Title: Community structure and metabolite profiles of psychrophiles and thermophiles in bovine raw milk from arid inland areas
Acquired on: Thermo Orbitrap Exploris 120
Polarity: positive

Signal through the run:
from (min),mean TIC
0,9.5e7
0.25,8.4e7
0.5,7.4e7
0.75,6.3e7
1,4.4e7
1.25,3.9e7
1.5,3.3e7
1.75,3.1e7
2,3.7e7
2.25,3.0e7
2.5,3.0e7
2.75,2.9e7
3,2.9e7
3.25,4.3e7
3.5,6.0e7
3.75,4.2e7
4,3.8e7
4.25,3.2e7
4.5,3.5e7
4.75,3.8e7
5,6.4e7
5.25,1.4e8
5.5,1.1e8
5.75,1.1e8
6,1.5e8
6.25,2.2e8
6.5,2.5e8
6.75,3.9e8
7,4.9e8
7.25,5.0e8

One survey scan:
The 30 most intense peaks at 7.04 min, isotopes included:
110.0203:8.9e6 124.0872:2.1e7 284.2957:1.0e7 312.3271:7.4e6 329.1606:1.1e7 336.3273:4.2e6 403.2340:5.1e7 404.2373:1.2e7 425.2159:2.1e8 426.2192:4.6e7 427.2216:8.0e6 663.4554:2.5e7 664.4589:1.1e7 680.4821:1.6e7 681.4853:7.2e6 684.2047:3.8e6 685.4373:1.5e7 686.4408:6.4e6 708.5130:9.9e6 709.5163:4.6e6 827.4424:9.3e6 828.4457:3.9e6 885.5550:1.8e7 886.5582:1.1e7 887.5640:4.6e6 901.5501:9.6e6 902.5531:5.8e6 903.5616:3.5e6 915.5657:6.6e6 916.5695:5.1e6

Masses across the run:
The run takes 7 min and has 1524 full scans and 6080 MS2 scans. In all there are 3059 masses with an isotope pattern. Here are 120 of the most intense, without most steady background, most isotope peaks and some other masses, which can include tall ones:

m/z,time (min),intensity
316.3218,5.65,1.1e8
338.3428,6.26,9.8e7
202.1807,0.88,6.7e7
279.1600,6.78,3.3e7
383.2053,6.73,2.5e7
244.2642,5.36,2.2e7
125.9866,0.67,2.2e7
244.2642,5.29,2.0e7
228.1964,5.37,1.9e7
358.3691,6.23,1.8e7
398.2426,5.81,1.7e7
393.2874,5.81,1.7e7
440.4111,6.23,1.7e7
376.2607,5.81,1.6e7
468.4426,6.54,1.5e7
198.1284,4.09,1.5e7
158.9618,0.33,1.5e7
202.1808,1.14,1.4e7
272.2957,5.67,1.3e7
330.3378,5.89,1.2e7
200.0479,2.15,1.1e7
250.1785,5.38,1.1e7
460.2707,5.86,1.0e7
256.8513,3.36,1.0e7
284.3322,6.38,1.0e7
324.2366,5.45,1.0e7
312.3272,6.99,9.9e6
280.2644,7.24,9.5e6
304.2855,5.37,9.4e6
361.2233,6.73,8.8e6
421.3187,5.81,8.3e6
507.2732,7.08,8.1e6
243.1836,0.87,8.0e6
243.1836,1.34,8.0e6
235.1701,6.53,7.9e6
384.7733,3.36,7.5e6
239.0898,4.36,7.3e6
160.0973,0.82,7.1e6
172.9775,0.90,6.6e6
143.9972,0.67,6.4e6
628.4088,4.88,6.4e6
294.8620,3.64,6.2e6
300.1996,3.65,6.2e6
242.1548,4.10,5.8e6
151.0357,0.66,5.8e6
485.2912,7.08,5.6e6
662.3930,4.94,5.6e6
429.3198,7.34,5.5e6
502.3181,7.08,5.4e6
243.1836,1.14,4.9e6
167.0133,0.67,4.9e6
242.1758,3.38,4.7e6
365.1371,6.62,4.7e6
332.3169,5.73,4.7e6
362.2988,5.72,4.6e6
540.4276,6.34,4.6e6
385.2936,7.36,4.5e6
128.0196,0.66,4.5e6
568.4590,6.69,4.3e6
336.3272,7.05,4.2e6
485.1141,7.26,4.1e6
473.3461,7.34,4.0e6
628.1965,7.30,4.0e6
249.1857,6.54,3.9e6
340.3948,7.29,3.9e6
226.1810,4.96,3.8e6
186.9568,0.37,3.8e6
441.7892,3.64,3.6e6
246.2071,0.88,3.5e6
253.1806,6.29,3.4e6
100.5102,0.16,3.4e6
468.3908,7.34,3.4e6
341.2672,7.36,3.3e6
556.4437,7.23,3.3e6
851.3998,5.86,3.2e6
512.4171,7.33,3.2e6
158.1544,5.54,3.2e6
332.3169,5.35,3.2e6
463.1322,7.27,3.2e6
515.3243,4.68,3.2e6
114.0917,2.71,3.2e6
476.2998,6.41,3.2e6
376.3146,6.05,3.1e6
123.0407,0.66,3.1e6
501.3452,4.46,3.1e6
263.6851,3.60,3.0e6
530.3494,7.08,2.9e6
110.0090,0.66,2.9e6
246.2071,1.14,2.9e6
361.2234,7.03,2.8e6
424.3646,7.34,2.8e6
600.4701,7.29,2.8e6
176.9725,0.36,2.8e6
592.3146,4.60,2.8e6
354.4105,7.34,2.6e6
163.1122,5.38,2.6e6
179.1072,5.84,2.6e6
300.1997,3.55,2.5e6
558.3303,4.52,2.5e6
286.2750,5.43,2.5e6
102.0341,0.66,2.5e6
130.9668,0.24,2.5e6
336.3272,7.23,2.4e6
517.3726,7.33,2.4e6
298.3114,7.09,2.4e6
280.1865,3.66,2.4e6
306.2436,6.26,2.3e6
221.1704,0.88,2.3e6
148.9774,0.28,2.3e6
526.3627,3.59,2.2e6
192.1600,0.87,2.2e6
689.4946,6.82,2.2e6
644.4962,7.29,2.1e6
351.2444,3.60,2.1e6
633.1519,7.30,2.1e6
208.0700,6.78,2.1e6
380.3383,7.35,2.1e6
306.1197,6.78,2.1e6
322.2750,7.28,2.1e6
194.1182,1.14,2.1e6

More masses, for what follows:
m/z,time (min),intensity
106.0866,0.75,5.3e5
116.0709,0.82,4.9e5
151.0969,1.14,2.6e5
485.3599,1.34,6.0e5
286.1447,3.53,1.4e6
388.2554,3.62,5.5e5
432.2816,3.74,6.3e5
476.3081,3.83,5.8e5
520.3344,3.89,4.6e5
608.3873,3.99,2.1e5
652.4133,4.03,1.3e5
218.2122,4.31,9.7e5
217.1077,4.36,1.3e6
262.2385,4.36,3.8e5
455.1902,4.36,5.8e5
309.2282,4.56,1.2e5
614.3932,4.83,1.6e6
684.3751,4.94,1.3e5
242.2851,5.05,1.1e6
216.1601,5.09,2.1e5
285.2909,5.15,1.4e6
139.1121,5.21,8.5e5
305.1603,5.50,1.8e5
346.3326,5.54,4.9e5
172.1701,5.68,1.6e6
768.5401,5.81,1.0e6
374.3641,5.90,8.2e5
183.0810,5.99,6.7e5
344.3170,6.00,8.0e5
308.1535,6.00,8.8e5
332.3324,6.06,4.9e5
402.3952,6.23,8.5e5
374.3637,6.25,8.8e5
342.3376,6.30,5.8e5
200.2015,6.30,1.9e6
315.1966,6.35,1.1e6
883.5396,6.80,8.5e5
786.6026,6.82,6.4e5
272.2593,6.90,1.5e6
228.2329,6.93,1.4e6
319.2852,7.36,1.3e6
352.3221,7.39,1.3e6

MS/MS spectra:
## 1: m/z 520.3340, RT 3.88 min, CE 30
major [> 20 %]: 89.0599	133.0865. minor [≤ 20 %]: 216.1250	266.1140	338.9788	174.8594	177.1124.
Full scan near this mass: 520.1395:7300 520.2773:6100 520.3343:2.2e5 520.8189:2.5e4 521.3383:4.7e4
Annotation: undecaethylene glycol, OCCOCCOCCOCCOCCOCCOCCOCCOCCOCCOCCO; C22H46O12, [M+NH4]+. No standard was run.
Fragment ions: m/z 177.1124 C8H17O4+; m/z 133.0865 C6H13O3+; m/z 89.0599 C4H9O2+
Structure candidates for C22H46O12 [M+NH4]+, most likely first: undecaethylene glycol, OCCOCCOCCOCCOCCOCCOCCOCCOCCOCCOCCO (0.93); not listed (0.07)

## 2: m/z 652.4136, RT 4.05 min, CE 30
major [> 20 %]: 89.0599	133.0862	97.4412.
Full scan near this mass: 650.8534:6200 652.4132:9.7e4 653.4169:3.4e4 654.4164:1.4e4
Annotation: [M+NH4]+ of C28H58O15; probably HO-PEG14-OH, OCCOCCOCCOCCOCCOCCOCCOCCOCCOCCOCCOCCOCCOCCO or a near isomer.
Fragment ions: m/z 133.0862 C6H13O3+; m/z 89.0599 C4H9O2+
Structure candidates for C28H58O15 [M+NH4]+, most likely first: HO-PEG14-OH, OCCOCCOCCOCCOCCOCCOCCOCCOCCOCCOCCOCCOCCOCCO (0.48); not listed (0.52)

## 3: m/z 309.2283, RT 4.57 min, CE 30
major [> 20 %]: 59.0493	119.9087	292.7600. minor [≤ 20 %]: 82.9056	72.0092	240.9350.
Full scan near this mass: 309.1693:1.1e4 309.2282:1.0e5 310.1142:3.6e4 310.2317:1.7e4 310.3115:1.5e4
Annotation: [M+H]+ of C15H32O6; best candidate, uncertain: PPG (5), CC(O)COC(C)COC(C)COC(C)COC(C)CO. A better scan would help confirm this.
Fragment ions: m/z 59.0493 C3H7O+
Structure candidates for C15H32O6 [M+H]+, most likely first: PPG (5), CC(O)COC(C)COC(C)COC(C)COC(C)CO (0.63); CC(O)COC(C)COCC(C)OCC(C)OCC(C)O (0.05); not listed (0.32)

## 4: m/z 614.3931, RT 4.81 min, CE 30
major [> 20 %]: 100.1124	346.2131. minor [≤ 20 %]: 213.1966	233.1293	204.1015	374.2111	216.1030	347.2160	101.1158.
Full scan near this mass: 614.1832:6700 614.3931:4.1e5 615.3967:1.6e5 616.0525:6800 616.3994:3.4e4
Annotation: [M+H]+ of C33H51N5O6; a weak lead is CCC(C)C1NC(=O)C2C(CCN2C(=O)C(NC(=O)C(CC(C)C)NC)C(C)CC)Oc2ccc(OC)c(c2)C=CNC1=O or something close to it.
Fragment ions: m/z 346.2131 C19H28N3O3+; m/z 233.1293 C13H17N2O2+; m/z 216.1030 C13H14NO2+; m/z 213.1966 C12H25N2O+; m/z 100.1124 C6H14N+

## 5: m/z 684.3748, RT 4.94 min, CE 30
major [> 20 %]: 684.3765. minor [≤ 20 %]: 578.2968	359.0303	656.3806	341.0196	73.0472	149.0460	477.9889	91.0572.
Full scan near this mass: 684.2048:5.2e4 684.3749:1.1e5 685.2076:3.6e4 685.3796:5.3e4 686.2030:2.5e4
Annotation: [M+Na]+ of C37H51N5O6; a weak lead is CCC(C)C1NC(=O)C2C(CCN2C(=O)C(CC(C)C)NC(=O)C(Cc2ccccc2)N(C)C)Oc2ccc(c(OC)c2)C=CNC1=O or something close to it. Another ion of the same compound would help confirm this.
Fragment ions: m/z 684.3765 C37H51N5NaO6+ precursor; m/z 656.3806 C36H51N5NaO5+ (loss of CO); m/z 578.2968 C29H41N5NaO6+; m/z 149.0460 C6H5N4O+

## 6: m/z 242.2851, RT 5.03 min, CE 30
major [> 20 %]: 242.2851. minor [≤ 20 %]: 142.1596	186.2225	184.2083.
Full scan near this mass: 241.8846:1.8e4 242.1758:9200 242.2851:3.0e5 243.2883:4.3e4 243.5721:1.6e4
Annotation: Tetrabutylammonium, CCCC[N+](CCCC)(CCCC)CCCC; C16H36N, [M]+. No standard was run.
Fragment ions: m/z 242.2851 C16H36N+ precursor; m/z 186.2225 C12H28N+ (loss of C4H8); m/z 142.1596 C9H20N+
Structure candidates for C16H36N [M]+, most likely first: Tetrabutylammonium, CCCC[N+](CCCC)(CCCC)CCCC (0.95); not listed (0.05)

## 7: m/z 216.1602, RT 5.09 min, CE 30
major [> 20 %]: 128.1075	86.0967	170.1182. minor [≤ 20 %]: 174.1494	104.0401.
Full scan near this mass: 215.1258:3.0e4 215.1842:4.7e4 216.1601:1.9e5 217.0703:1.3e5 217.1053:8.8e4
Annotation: Ethyl 3-(N-butylacetamido)propionate, CCCCN(CCC(=O)OCC)C(C)=O; C11H21NO3, [M+H]+. No standard was run.
Fragment ions: m/z 174.1494 C9H20NO2+ (loss of C2H2O); m/z 170.1182 C9H16NO2+ (loss of C2H6O); m/z 128.1075 C7H14NO+ (loss of C4H8O2); m/z 86.0967 C5H12N+
Structure candidates for C11H21NO3 [M+H]+, most likely first: Ethyl 3-(N-butylacetamido)propionate, CCCCN(CCC(=O)OCC)C(C)=O (0.96); not listed (0.04)

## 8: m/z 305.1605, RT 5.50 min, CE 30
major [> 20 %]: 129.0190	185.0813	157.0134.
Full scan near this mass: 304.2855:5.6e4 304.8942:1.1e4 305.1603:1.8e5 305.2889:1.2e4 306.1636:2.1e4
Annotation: [M+H]+ of C14H24O7; a weak lead is 5-butoxy-3-butoxycarbonyl-3-hydroxy-5-oxopentanoic acid, CCCCOC(=O)CC(O)(CC(=O)O)C(=O)OCCCC or something close to it.
Fragment ions: m/z 185.0813 C9H13O4+; m/z 157.0134 C6H5O5+; m/z 129.0190 C5H5O4+
Structure candidates for C14H24O7 [M+H]+, most likely first: 5-butoxy-3-butoxycarbonyl-3-hydroxy-5-oxopentanoic acid, CCCCOC(=O)CC(O)(CC(=O)O)C(=O)OCCCC (0.36); 1,3-Dibutyl citrate, CCCCOC(=O)CC(O)(CC(=O)OCCCC)C(=O)O (0.22); CCCCOC(=O)CC(O)(CC(=O)OCC)C(=O)OCC (0.03); not listed (0.39)

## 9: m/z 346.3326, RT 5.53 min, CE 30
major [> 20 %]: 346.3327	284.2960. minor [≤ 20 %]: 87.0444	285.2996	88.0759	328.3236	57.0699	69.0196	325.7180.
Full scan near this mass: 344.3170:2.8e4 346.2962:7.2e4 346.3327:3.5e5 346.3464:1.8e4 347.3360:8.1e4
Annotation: [M+H]+ of C20H43NO3; a weak lead is 2-[2-(2-hydroxyethoxy)ethyl-tetradecylamino]ethanol, CCCCCCCCCCCCCCN(CCO)CCOCCO or something close to it.
Fragment ions: m/z 346.3327 C20H44NO3+ precursor; m/z 284.2960 C18H38NO+ (loss of C2H6O2); m/z 88.0759 C4H10NO+; m/z 87.0444 C4H7O2+; m/z 57.0699 C4H9+

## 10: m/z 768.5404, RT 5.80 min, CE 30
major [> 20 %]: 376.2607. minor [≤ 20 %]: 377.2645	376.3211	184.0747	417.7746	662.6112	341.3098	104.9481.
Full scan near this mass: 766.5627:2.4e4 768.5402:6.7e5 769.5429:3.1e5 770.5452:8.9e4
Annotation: Likely CC(C)(C)C(=O)Nc1cc(NC(=O)C(C)(C)C)cc(NC(=O)C(C)(C)C)c1 (C21H33N3O3, [2M+NH4]+). Another ion of the same compound would help confirm this.
Fragment ions: m/z 376.2607 C21H34N3O3+

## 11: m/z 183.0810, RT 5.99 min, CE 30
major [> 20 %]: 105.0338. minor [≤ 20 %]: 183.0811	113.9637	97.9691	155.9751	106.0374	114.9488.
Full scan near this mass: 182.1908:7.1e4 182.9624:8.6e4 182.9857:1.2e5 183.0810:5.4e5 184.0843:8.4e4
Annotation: Benzophenone, O=C(c1ccccc1)c1ccccc1; C13H10O, [M+H]+. No standard was run.
Fragment ions: m/z 183.0811 C13H11O+ precursor; m/z 105.0338 C7H5O+ benzoyl
Structure candidates for C13H10O [M+H]+, most likely first: Benzophenone, O=C(c1ccccc1)c1ccccc1 (0.93); not listed (0.07)

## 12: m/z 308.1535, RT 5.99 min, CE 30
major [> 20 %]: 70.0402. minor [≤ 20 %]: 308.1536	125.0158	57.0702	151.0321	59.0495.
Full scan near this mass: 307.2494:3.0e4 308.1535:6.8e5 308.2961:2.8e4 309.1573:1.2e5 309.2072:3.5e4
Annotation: Level 2: Tebuconazole | C16H22ClN3O | [M+H]+ | CC(C)(C)C(O)(CCc1ccc(Cl)cc1)Cn1cncn1.
Fragment ions: m/z 308.1536 C16H23ClN3O+ precursor; m/z 151.0321 C9H8Cl+; m/z 125.0158 C7H6Cl+ chlorobenzyl; m/z 59.0495 C3H7O+; m/z 57.0702 C4H9+

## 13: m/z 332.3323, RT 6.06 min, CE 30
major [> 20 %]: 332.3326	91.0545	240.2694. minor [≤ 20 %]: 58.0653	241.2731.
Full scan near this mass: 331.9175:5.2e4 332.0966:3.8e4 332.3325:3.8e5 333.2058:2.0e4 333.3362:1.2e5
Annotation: [M]+ of C23H42N: Benzyl-dimethyl-tetradecylammonium, CCCCCCCCCCCCCC[N+](C)(C)Cc1ccccc1, or an isomer much like it.
Fragment ions: m/z 332.3326 C23H42N+ precursor; m/z 240.2694 C16H34N+ (loss of C7H8); m/z 91.0545 C7H7+; m/z 58.0653 C3H8N+

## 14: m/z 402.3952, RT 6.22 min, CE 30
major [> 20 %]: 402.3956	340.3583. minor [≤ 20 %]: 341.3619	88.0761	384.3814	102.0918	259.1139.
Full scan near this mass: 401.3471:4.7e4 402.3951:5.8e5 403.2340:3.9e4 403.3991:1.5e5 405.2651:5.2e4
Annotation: [M+H]+ of C24H51NO3; a weak lead is 2-[2-(2-hydroxyethoxy)ethyl-octadecylamino]ethanol, CCCCCCCCCCCCCCCCCCN(CCO)CCOCCO or something close to it. Likely class: Organonitrogen compounds.
Fragment ions: m/z 402.3956 C24H52NO3+ precursor; m/z 340.3583 C22H46NO+ (loss of C2H6O2); m/z 102.0918 C5H12NO+; m/z 88.0761 C4H10NO+

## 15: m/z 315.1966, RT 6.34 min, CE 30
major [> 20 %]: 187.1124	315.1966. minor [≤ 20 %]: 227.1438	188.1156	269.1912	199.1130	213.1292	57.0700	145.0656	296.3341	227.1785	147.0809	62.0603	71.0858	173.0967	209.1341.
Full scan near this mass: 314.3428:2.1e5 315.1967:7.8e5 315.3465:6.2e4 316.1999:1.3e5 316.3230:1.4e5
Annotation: [M+H]+, C20H26O3, CC(C)c1ccc2c(c1)C(=O)CC1C(C)(C(=O)O)CCCC21C, 1,4a-dimethyl-9-oxo-7-propan-2-yl-3,4,10,10a-tetrahydro-2H-phenanthrene-1-carboxylic acid [level 2].
Fragment ions: m/z 315.1966 C20H27O3+ precursor; m/z 269.1912 C19H25O+ (loss of CH2O2); m/z 227.1438 C16H19O+ (loss of C4H8O2); m/z 209.1341 C16H17+; m/z 199.1130 C14H15O+; m/z 187.1124 C13H15O+; m/z 173.0967 C12H13O+; m/z 147.0809 C10H11O+; m/z 145.0656 C10H9O+

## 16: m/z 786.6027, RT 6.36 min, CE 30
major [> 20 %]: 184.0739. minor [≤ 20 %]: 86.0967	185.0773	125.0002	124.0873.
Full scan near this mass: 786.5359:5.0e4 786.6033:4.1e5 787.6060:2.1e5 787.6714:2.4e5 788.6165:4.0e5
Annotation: Lipid: PC 36:2 (C44H84NO8P, [M+H]+).
Fragment ions: m/z 184.0739 C5H15NO4P+; m/z 86.0967 C5H12N+

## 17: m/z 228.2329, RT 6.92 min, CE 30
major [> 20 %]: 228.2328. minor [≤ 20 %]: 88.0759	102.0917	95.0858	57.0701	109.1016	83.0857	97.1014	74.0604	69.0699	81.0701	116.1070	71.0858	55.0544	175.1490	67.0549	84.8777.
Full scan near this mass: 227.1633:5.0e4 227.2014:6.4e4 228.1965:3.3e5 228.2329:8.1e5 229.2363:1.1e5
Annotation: [M+H]+ of C14H29NO; probably Tetradecanamide, CCCCCCCCCCCCCC(N)=O or a near isomer. Likely class: Fatty Acyls.
Fragment ions: m/z 228.2328 C14H30NO+ precursor; m/z 116.1070 C6H14NO+; m/z 109.1016 C8H13+; m/z 102.0917 C5H12NO+; m/z 97.1014 C7H13+; m/z 95.0858 C7H11+; m/z 88.0759 C4H10NO+; m/z 83.0857 C6H11+; m/z 81.0701 C6H9+; m/z 74.0604 C3H8NO+; m/z 71.0858 C5H11+; m/z 69.0699 C5H9+; m/z 67.0549 C5H7+; m/z 57.0701 C4H9+; m/z 55.0544 C4H7+

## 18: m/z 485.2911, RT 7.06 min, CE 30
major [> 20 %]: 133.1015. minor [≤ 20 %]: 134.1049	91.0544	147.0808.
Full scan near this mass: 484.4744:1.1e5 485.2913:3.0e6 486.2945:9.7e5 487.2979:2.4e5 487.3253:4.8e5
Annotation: [M+H]+ of C29H40O6; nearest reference CCCc1ccc(C2OC(C(O)CO)C3OC(c4ccc(CCC)cc4)OC(CCC)C3O2)cc1, or a close isomer.
Fragment ions: m/z 147.0808 C10H11O+; m/z 133.1015 C10H13+; m/z 91.0544 C7H7+

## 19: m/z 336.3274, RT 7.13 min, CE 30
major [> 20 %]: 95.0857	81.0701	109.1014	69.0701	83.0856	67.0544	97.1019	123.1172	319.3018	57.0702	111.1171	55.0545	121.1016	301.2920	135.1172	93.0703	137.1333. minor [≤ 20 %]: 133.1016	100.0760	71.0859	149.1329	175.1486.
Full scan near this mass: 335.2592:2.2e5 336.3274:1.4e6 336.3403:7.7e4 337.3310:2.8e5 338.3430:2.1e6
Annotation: A weak lead: FA 22:2 amide, C22H41NO, [M+H]+.
Fragment ions: m/z 175.1486 C13H19+; m/z 149.1329 C11H17+; m/z 137.1333 C10H17+; m/z 135.1172 C10H15+; m/z 133.1016 C10H13+; m/z 123.1172 C9H15+; m/z 121.1016 C9H13+; m/z 111.1171 C8H15+; m/z 109.1014 C8H13+; m/z 100.0760 C5H10NO+; m/z 97.1019 C7H13+; m/z 95.0857 C7H11+; m/z 93.0703 C7H9+; m/z 83.0856 C6H11+; m/z 81.0701 C6H9+; m/z 71.0859 C5H11+; m/z 69.0701 C5H9+; m/z 67.0544 C5H7+; m/z 57.0702 C4H9+; m/z 55.0545 C4H7+

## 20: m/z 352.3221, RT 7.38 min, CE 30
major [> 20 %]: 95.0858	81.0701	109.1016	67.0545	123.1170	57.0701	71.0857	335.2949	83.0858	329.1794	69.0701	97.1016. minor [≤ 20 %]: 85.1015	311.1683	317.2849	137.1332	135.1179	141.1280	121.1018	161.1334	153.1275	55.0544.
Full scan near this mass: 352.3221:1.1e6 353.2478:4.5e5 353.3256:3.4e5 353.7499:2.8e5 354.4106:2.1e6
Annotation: A weak lead: FA 22:3, C22H38O2, [M+NH4]+.
Fragment ions: m/z 335.2949 C22H39O2+ (loss of NH3); m/z 317.2849 C22H37O+ (loss of H2O + NH3); m/z 161.1334 C12H17+; m/z 153.1275 C10H17O+; m/z 141.1280 C9H17O+; m/z 137.1332 C10H17+; m/z 135.1179 C10H15+; m/z 123.1170 C9H15+; m/z 121.1018 C9H13+; m/z 109.1016 C8H13+; m/z 97.1016 C7H13+; m/z 95.0858 C7H11+; m/z 85.1015 C6H13+; m/z 83.0858 C6H11+; m/z 81.0701 C6H9+; m/z 71.0857 C5H11+; m/z 69.0701 C5H9+; m/z 67.0545 C5H7+; m/z 57.0701 C4H9+; m/z 55.0544 C4H7+

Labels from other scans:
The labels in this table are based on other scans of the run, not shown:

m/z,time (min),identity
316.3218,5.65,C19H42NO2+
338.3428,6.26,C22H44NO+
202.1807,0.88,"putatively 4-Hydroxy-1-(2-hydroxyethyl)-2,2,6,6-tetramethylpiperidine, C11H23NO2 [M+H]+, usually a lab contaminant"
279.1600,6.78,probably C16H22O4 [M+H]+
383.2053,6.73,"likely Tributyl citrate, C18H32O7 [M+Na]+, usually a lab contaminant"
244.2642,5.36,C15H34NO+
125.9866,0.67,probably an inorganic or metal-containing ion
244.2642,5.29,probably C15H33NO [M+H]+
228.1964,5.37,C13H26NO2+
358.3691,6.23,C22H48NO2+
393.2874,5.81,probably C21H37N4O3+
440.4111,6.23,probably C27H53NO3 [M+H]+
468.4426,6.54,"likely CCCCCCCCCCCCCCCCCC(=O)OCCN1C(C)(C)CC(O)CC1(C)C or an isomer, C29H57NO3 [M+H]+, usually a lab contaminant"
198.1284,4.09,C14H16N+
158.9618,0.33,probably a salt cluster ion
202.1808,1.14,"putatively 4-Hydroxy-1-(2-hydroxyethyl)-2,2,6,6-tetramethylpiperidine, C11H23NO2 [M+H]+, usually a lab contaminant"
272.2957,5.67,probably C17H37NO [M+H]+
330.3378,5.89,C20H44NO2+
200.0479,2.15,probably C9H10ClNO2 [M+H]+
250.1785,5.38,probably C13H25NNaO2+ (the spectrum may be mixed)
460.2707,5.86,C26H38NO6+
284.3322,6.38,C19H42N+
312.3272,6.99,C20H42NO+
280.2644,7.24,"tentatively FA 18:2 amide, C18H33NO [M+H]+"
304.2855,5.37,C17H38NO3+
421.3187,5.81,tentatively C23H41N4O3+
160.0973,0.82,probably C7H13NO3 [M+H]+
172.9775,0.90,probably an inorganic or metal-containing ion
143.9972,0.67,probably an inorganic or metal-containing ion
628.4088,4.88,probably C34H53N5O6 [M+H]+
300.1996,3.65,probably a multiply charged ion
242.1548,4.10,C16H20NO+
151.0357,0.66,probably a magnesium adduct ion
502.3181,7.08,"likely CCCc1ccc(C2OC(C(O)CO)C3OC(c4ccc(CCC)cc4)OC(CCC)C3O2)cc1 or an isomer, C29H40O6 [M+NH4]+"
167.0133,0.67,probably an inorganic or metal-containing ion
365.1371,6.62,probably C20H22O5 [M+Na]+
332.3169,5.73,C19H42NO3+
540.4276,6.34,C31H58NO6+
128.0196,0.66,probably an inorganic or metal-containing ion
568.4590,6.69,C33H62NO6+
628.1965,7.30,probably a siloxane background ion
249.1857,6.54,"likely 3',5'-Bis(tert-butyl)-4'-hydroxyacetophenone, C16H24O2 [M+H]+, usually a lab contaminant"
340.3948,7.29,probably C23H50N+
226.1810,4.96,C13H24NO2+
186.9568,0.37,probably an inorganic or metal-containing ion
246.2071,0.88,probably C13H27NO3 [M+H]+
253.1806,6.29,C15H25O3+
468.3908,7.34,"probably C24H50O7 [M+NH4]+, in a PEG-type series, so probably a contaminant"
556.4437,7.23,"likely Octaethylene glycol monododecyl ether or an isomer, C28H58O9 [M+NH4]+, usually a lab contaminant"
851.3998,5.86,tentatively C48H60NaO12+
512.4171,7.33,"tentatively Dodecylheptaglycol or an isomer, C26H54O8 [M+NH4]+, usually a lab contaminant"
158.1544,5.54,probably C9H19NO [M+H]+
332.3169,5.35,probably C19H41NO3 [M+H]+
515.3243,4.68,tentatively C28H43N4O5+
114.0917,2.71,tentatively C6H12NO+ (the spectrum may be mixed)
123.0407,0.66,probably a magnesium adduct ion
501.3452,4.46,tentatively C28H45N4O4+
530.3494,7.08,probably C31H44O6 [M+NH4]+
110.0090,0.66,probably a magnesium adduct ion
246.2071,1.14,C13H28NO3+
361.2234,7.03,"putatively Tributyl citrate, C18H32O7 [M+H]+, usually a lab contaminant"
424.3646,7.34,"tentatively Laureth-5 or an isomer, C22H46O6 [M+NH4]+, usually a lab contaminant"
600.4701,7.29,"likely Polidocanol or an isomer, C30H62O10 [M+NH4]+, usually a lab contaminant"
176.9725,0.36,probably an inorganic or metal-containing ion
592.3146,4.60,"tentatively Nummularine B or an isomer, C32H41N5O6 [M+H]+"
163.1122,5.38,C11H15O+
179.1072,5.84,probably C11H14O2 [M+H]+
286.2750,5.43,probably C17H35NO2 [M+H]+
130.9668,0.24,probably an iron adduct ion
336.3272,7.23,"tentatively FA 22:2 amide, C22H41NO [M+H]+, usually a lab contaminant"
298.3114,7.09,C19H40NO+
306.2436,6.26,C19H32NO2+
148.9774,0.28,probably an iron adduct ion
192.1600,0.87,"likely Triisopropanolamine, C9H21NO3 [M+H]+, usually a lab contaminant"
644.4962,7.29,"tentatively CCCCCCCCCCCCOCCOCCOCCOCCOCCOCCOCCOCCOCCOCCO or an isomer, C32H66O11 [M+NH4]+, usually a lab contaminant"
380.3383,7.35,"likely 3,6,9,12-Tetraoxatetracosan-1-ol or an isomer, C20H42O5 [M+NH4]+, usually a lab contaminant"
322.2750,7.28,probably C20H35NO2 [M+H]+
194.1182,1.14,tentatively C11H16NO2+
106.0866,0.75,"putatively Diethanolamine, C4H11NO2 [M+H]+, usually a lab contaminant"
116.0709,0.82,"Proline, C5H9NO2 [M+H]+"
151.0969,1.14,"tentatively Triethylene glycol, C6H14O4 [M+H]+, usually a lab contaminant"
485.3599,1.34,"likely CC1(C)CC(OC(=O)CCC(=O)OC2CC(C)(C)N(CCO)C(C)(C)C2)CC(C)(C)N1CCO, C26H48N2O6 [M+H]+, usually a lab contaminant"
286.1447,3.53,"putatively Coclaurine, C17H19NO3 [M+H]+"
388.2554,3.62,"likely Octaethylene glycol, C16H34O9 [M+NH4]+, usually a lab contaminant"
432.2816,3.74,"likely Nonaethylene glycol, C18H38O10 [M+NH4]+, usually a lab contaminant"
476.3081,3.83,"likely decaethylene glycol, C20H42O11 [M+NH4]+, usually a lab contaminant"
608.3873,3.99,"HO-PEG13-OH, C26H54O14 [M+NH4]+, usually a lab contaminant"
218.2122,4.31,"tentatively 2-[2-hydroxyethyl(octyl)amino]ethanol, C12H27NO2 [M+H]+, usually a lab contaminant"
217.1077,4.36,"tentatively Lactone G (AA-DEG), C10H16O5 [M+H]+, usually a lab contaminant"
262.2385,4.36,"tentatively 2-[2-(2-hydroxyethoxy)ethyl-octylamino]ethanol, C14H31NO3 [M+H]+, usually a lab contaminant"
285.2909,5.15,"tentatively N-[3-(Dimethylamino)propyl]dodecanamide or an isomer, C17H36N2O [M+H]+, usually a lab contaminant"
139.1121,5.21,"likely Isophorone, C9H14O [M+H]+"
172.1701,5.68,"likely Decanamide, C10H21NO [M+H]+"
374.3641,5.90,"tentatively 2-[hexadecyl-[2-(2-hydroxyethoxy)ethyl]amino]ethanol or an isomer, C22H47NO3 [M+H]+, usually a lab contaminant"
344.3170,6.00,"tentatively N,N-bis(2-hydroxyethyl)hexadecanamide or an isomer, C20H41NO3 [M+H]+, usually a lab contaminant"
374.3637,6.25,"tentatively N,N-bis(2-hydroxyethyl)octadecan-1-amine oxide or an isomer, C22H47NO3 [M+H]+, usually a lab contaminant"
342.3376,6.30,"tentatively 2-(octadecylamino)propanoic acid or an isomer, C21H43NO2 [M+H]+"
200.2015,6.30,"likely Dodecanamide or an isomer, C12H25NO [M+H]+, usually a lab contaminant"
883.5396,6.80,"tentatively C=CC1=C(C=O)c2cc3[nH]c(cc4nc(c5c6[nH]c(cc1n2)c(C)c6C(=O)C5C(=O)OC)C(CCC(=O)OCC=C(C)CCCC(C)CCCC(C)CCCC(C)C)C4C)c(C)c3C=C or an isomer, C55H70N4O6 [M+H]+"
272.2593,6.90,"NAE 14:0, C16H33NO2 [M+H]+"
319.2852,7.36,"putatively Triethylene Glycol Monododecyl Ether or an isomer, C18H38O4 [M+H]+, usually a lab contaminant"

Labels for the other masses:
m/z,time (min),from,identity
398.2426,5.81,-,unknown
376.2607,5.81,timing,"probably [M+H]+ of the molecule that gives 768.5401 (C21H33N3O3), usually a lab contaminant"
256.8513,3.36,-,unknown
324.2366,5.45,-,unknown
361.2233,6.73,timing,"probably [M+H]+ of the molecule that gives 383.2053 (likely Tributyl citrate), usually a lab contaminant"
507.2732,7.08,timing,probably [M+Na]+ of the molecule that gives 502.3181 (C29H40O6)
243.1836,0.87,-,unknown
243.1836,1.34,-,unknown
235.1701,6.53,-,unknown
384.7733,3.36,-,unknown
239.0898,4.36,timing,"probably [M+Na]+ of the molecule that gives 217.1077 (tentatively Lactone G (AA-DEG)), usually a lab contaminant"
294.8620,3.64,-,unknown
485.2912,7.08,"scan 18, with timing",probably [M+H]+ of the molecule that gives 502.3181 (C29H40O6)
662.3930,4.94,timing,probably [M+H]+ of the molecule that gives 684.3751 (C37H51N5O6)
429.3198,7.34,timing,"probably [M+Na]+ of the molecule that gives 424.3646 (tentatively Laureth-5 or an isomer), usually a lab contaminant"
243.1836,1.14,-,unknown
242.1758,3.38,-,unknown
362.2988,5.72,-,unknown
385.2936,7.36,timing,"probably [M+Na]+ of the molecule that gives 380.3383 (likely 3,6,9,12-Tetraoxatetracosan-1-ol or an isomer), usually a lab contaminant"
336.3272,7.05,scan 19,"tentatively FA 22:2 amide, C22H41NO [M+H]+, usually a lab contaminant"
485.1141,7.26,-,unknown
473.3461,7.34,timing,"probably [M+Na]+ of the molecule that gives 468.3908 (C24H50O7), in a PEG-type series, so probably a contaminant"
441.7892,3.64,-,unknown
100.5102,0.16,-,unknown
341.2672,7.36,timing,"probably [M+Na]+ of the molecule that gives 319.2852 (putatively Triethylene Glycol Monododecyl Ether or an isomer), usually a lab contaminant"
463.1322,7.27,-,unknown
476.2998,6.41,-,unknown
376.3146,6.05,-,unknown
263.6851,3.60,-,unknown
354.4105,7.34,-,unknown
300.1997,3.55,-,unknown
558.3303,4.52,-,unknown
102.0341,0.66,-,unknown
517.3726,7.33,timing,"probably [M+Na]+ of the molecule that gives 512.4171 (tentatively Dodecylheptaglycol or an isomer), usually a lab contaminant"
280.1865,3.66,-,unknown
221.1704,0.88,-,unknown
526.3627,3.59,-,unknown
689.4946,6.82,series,"probably a PEG-type polymer or detergent, one of a series 44.026 Da apart in neutral mass"
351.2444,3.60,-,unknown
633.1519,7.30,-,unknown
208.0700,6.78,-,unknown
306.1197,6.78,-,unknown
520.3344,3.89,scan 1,"undecaethylene glycol, C22H46O12 [M+NH4]+, usually a lab contaminant"
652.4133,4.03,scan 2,"likely HO-PEG14-OH or an isomer, C28H58O15 [M+NH4]+, usually a lab contaminant"
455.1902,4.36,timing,"probably [2M+Na]+ of the molecule that gives 217.1077 (tentatively Lactone G (AA-DEG)), usually a lab contaminant"
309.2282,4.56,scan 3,"tentatively PPG (5), C15H32O6 [M+H]+, usually a lab contaminant"
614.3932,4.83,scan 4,"tentatively CCC(C)C1NC(=O)C2C(CCN2C(=O)C(NC(=O)C(CC(C)C)NC)C(C)CC)Oc2ccc(OC)c(c2)C=CNC1=O or an isomer, C33H51N5O6 [M+H]+"
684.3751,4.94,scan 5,"tentatively CCC(C)C1NC(=O)C2C(CCN2C(=O)C(CC(C)C)NC(=O)C(Cc2ccccc2)N(C)C)Oc2ccc(c(OC)c2)C=CNC1=O or an isomer, C37H51N5O6 [M+Na]+"
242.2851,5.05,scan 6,"Tetrabutylammonium, C16H36N [M]+, usually a lab contaminant"
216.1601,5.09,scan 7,"Ethyl 3-(N-butylacetamido)propionate, C11H21NO3 [M+H]+"
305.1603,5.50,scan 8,"tentatively 5-butoxy-3-butoxycarbonyl-3-hydroxy-5-oxopentanoic acid or an isomer, C14H24O7 [M+H]+"
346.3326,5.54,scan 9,"tentatively 2-[2-(2-hydroxyethoxy)ethyl-tetradecylamino]ethanol or an isomer, C20H43NO3 [M+H]+, usually a lab contaminant"
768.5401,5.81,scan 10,"likely CC(C)(C)C(=O)Nc1cc(NC(=O)C(C)(C)C)cc(NC(=O)C(C)(C)C)c1, C21H33N3O3 [2M+NH4]+, usually a lab contaminant"
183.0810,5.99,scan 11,"Benzophenone, C13H10O [M+H]+, usually a lab contaminant"
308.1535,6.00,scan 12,"putatively Tebuconazole, C16H22ClN3O [M+H]+"
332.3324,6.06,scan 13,"Benzyl-dimethyl-tetradecylammonium or an isomer, C23H42N [M]+, usually a lab contaminant"
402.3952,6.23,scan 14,"tentatively 2-[2-(2-hydroxyethoxy)ethyl-octadecylamino]ethanol or an isomer, C24H51NO3 [M+H]+, usually a lab contaminant"
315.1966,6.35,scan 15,"putatively 1,4a-dimethyl-9-oxo-7-propan-2-yl-3,4,10,10a-tetrahydro-2H-phenanthrene-1-carboxylic acid, C20H26O3 [M+H]+"
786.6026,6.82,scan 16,"PC 36:2, C44H84NO8P [M+H]+"
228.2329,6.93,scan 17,"likely Tetradecanamide or an isomer, C14H29NO [M+H]+, usually a lab contaminant"
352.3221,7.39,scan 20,"tentatively FA 22:3, C22H38O2 [M+NH4]+"

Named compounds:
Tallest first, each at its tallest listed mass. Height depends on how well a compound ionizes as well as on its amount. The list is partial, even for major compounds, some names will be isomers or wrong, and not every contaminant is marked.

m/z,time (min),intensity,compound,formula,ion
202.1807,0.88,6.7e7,"putatively 4-Hydroxy-1-(2-hydroxyethyl)-2,2,6,6-tetramethylpiperidine, usually a lab contaminant",C11H23NO2,[M+H]+
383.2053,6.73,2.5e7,"likely Tributyl citrate, usually a lab contaminant",C18H32O7,[M+Na]+
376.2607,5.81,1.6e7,"likely CC(C)(C)C(=O)Nc1cc(NC(=O)C(C)(C)C)cc(NC(=O)C(C)(C)C)c1, usually a lab contaminant",C21H33N3O3,probably [M+H]+
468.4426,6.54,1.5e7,"likely CCCCCCCCCCCCCCCCCC(=O)OCCN1C(C)(C)CC(O)CC1(C)C or an isomer, usually a lab contaminant",C29H57NO3,[M+H]+
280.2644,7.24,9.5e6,tentatively FA 18:2 amide,C18H33NO,[M+H]+
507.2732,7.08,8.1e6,likely CCCc1ccc(C2OC(C(O)CO)C3OC(c4ccc(CCC)cc4)OC(CCC)C3O2)cc1 or an isomer,C29H40O6,probably [M+Na]+
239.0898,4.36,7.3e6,"tentatively Lactone G (AA-DEG), usually a lab contaminant",C10H16O5,probably [M+Na]+
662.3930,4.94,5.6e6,tentatively CCC(C)C1NC(=O)C2C(CCN2C(=O)C(CC(C)C)NC(=O)C(Cc2ccccc2)N(C)C)Oc2ccc(c(OC)c2)C=CNC1=O or an isomer,C37H51N5O6,probably [M+H]+
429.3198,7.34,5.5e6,"tentatively Laureth-5 or an isomer, usually a lab contaminant",C22H46O6,probably [M+Na]+
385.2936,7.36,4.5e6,"likely 3,6,9,12-Tetraoxatetracosan-1-ol or an isomer, usually a lab contaminant",C20H42O5,probably [M+Na]+
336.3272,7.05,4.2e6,"tentatively FA 22:2 amide, usually a lab contaminant",C22H41NO,[M+H]+
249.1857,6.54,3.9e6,"likely 3',5'-Bis(tert-butyl)-4'-hydroxyacetophenone, usually a lab contaminant",C16H24O2,[M+H]+
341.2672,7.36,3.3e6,"putatively Triethylene Glycol Monododecyl Ether or an isomer, usually a lab contaminant",C18H38O4,probably [M+Na]+
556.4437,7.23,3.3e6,"likely Octaethylene glycol monododecyl ether or an isomer, usually a lab contaminant",C28H58O9,[M+NH4]+
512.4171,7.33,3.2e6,"tentatively Dodecylheptaglycol or an isomer, usually a lab contaminant",C26H54O8,[M+NH4]+
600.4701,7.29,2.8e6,"likely Polidocanol or an isomer, usually a lab contaminant",C30H62O10,[M+NH4]+
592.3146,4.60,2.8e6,tentatively Nummularine B or an isomer,C32H41N5O6,[M+H]+
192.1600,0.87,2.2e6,"likely Triisopropanolamine, usually a lab contaminant",C9H21NO3,[M+H]+
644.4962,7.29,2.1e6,"tentatively CCCCCCCCCCCCOCCOCCOCCOCCOCCOCCOCCOCCOCCOCCO or an isomer, usually a lab contaminant",C32H66O11,[M+NH4]+
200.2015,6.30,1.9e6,"likely Dodecanamide or an isomer, usually a lab contaminant",C12H25NO,[M+H]+
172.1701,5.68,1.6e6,likely Decanamide,C10H21NO,[M+H]+
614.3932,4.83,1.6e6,tentatively CCC(C)C1NC(=O)C2C(CCN2C(=O)C(NC(=O)C(CC(C)C)NC)C(C)CC)Oc2ccc(OC)c(c2)C=CNC1=O or an isomer,C33H51N5O6,[M+H]+
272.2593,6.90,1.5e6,NAE 14:0,C16H33NO2,[M+H]+
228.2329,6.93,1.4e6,"likely Tetradecanamide or an isomer, usually a lab contaminant",C14H29NO,[M+H]+
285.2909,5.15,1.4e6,"tentatively N-[3-(Dimethylamino)propyl]dodecanamide or an isomer, usually a lab contaminant",C17H36N2O,[M+H]+
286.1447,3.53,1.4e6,putatively Coclaurine,C17H19NO3,[M+H]+
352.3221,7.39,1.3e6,tentatively FA 22:3,C22H38O2,[M+NH4]+
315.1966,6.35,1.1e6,"putatively 1,4a-dimethyl-9-oxo-7-propan-2-yl-3,4,10,10a-tetrahydro-2H-phenanthrene-1-carboxylic acid",C20H26O3,[M+H]+
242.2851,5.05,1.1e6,"Tetrabutylammonium, usually a lab contaminant",C16H36N,[M]+
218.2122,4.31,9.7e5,"tentatively 2-[2-hydroxyethyl(octyl)amino]ethanol, usually a lab contaminant",C12H27NO2,[M+H]+
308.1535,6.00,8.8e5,putatively Tebuconazole,C16H22ClN3O,[M+H]+
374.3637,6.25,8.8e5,"tentatively N,N-bis(2-hydroxyethyl)octadecan-1-amine oxide or an isomer, usually a lab contaminant",C22H47NO3,[M+H]+
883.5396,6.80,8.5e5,tentatively C=CC1=C(C=O)c2cc3[nH]c(cc4nc(c5c6[nH]c(cc1n2)c(C)c6C(=O)C5C(=O)OC)C(CCC(=O)OCC=C(C)CCCC(C)CCCC(C)CCCC(C)C)C4C)c(C)c3C=C or an isomer,C55H70N4O6,[M+H]+
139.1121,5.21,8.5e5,likely Isophorone,C9H14O,[M+H]+
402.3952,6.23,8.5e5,"tentatively 2-[2-(2-hydroxyethoxy)ethyl-octadecylamino]ethanol or an isomer, usually a lab contaminant",C24H51NO3,[M+H]+
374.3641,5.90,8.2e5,"tentatively 2-[hexadecyl-[2-(2-hydroxyethoxy)ethyl]amino]ethanol or an isomer, usually a lab contaminant",C22H47NO3,[M+H]+
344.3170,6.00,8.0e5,"tentatively N,N-bis(2-hydroxyethyl)hexadecanamide or an isomer, usually a lab contaminant",C20H41NO3,[M+H]+
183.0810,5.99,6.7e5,"Benzophenone, usually a lab contaminant",C13H10O,[M+H]+
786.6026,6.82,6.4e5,PC 36:2,C44H84NO8P,[M+H]+
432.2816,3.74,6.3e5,"likely Nonaethylene glycol, usually a lab contaminant",C18H38O10,[M+NH4]+
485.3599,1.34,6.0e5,"likely CC1(C)CC(OC(=O)CCC(=O)OC2CC(C)(C)N(CCO)C(C)(C)C2)CC(C)(C)N1CCO, usually a lab contaminant",C26H48N2O6,[M+H]+
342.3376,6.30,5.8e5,tentatively 2-(octadecylamino)propanoic acid or an isomer,C21H43NO2,[M+H]+
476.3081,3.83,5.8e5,"likely decaethylene glycol, usually a lab contaminant",C20H42O11,[M+NH4]+
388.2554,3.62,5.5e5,"likely Octaethylene glycol, usually a lab contaminant",C16H34O9,[M+NH4]+
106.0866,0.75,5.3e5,"putatively Diethanolamine, usually a lab contaminant",C4H11NO2,[M+H]+
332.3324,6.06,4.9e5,"Benzyl-dimethyl-tetradecylammonium or an isomer, usually a lab contaminant",C23H42N,[M]+
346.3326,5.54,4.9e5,"tentatively 2-[2-(2-hydroxyethoxy)ethyl-tetradecylamino]ethanol or an isomer, usually a lab contaminant",C20H43NO3,[M+H]+
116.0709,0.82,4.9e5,Proline,C5H9NO2,[M+H]+
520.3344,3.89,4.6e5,"undecaethylene glycol, usually a lab contaminant",C22H46O12,[M+NH4]+
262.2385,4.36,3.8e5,"tentatively 2-[2-(2-hydroxyethoxy)ethyl-octylamino]ethanol, usually a lab contaminant",C14H31NO3,[M+H]+
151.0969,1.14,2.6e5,"tentatively Triethylene glycol, usually a lab contaminant",C6H14O4,[M+H]+
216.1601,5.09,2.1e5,Ethyl 3-(N-butylacetamido)propionate,C11H21NO3,[M+H]+
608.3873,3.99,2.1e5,"HO-PEG13-OH, usually a lab contaminant",C26H54O14,[M+NH4]+
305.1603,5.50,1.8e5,tentatively 5-butoxy-3-butoxycarbonyl-3-hydroxy-5-oxopentanoic acid or an isomer,C14H24O7,[M+H]+
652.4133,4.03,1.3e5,"likely HO-PEG14-OH or an isomer, usually a lab contaminant",C28H58O15,[M+NH4]+
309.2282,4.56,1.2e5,"tentatively PPG (5), usually a lab contaminant",C15H32O6,[M+H]+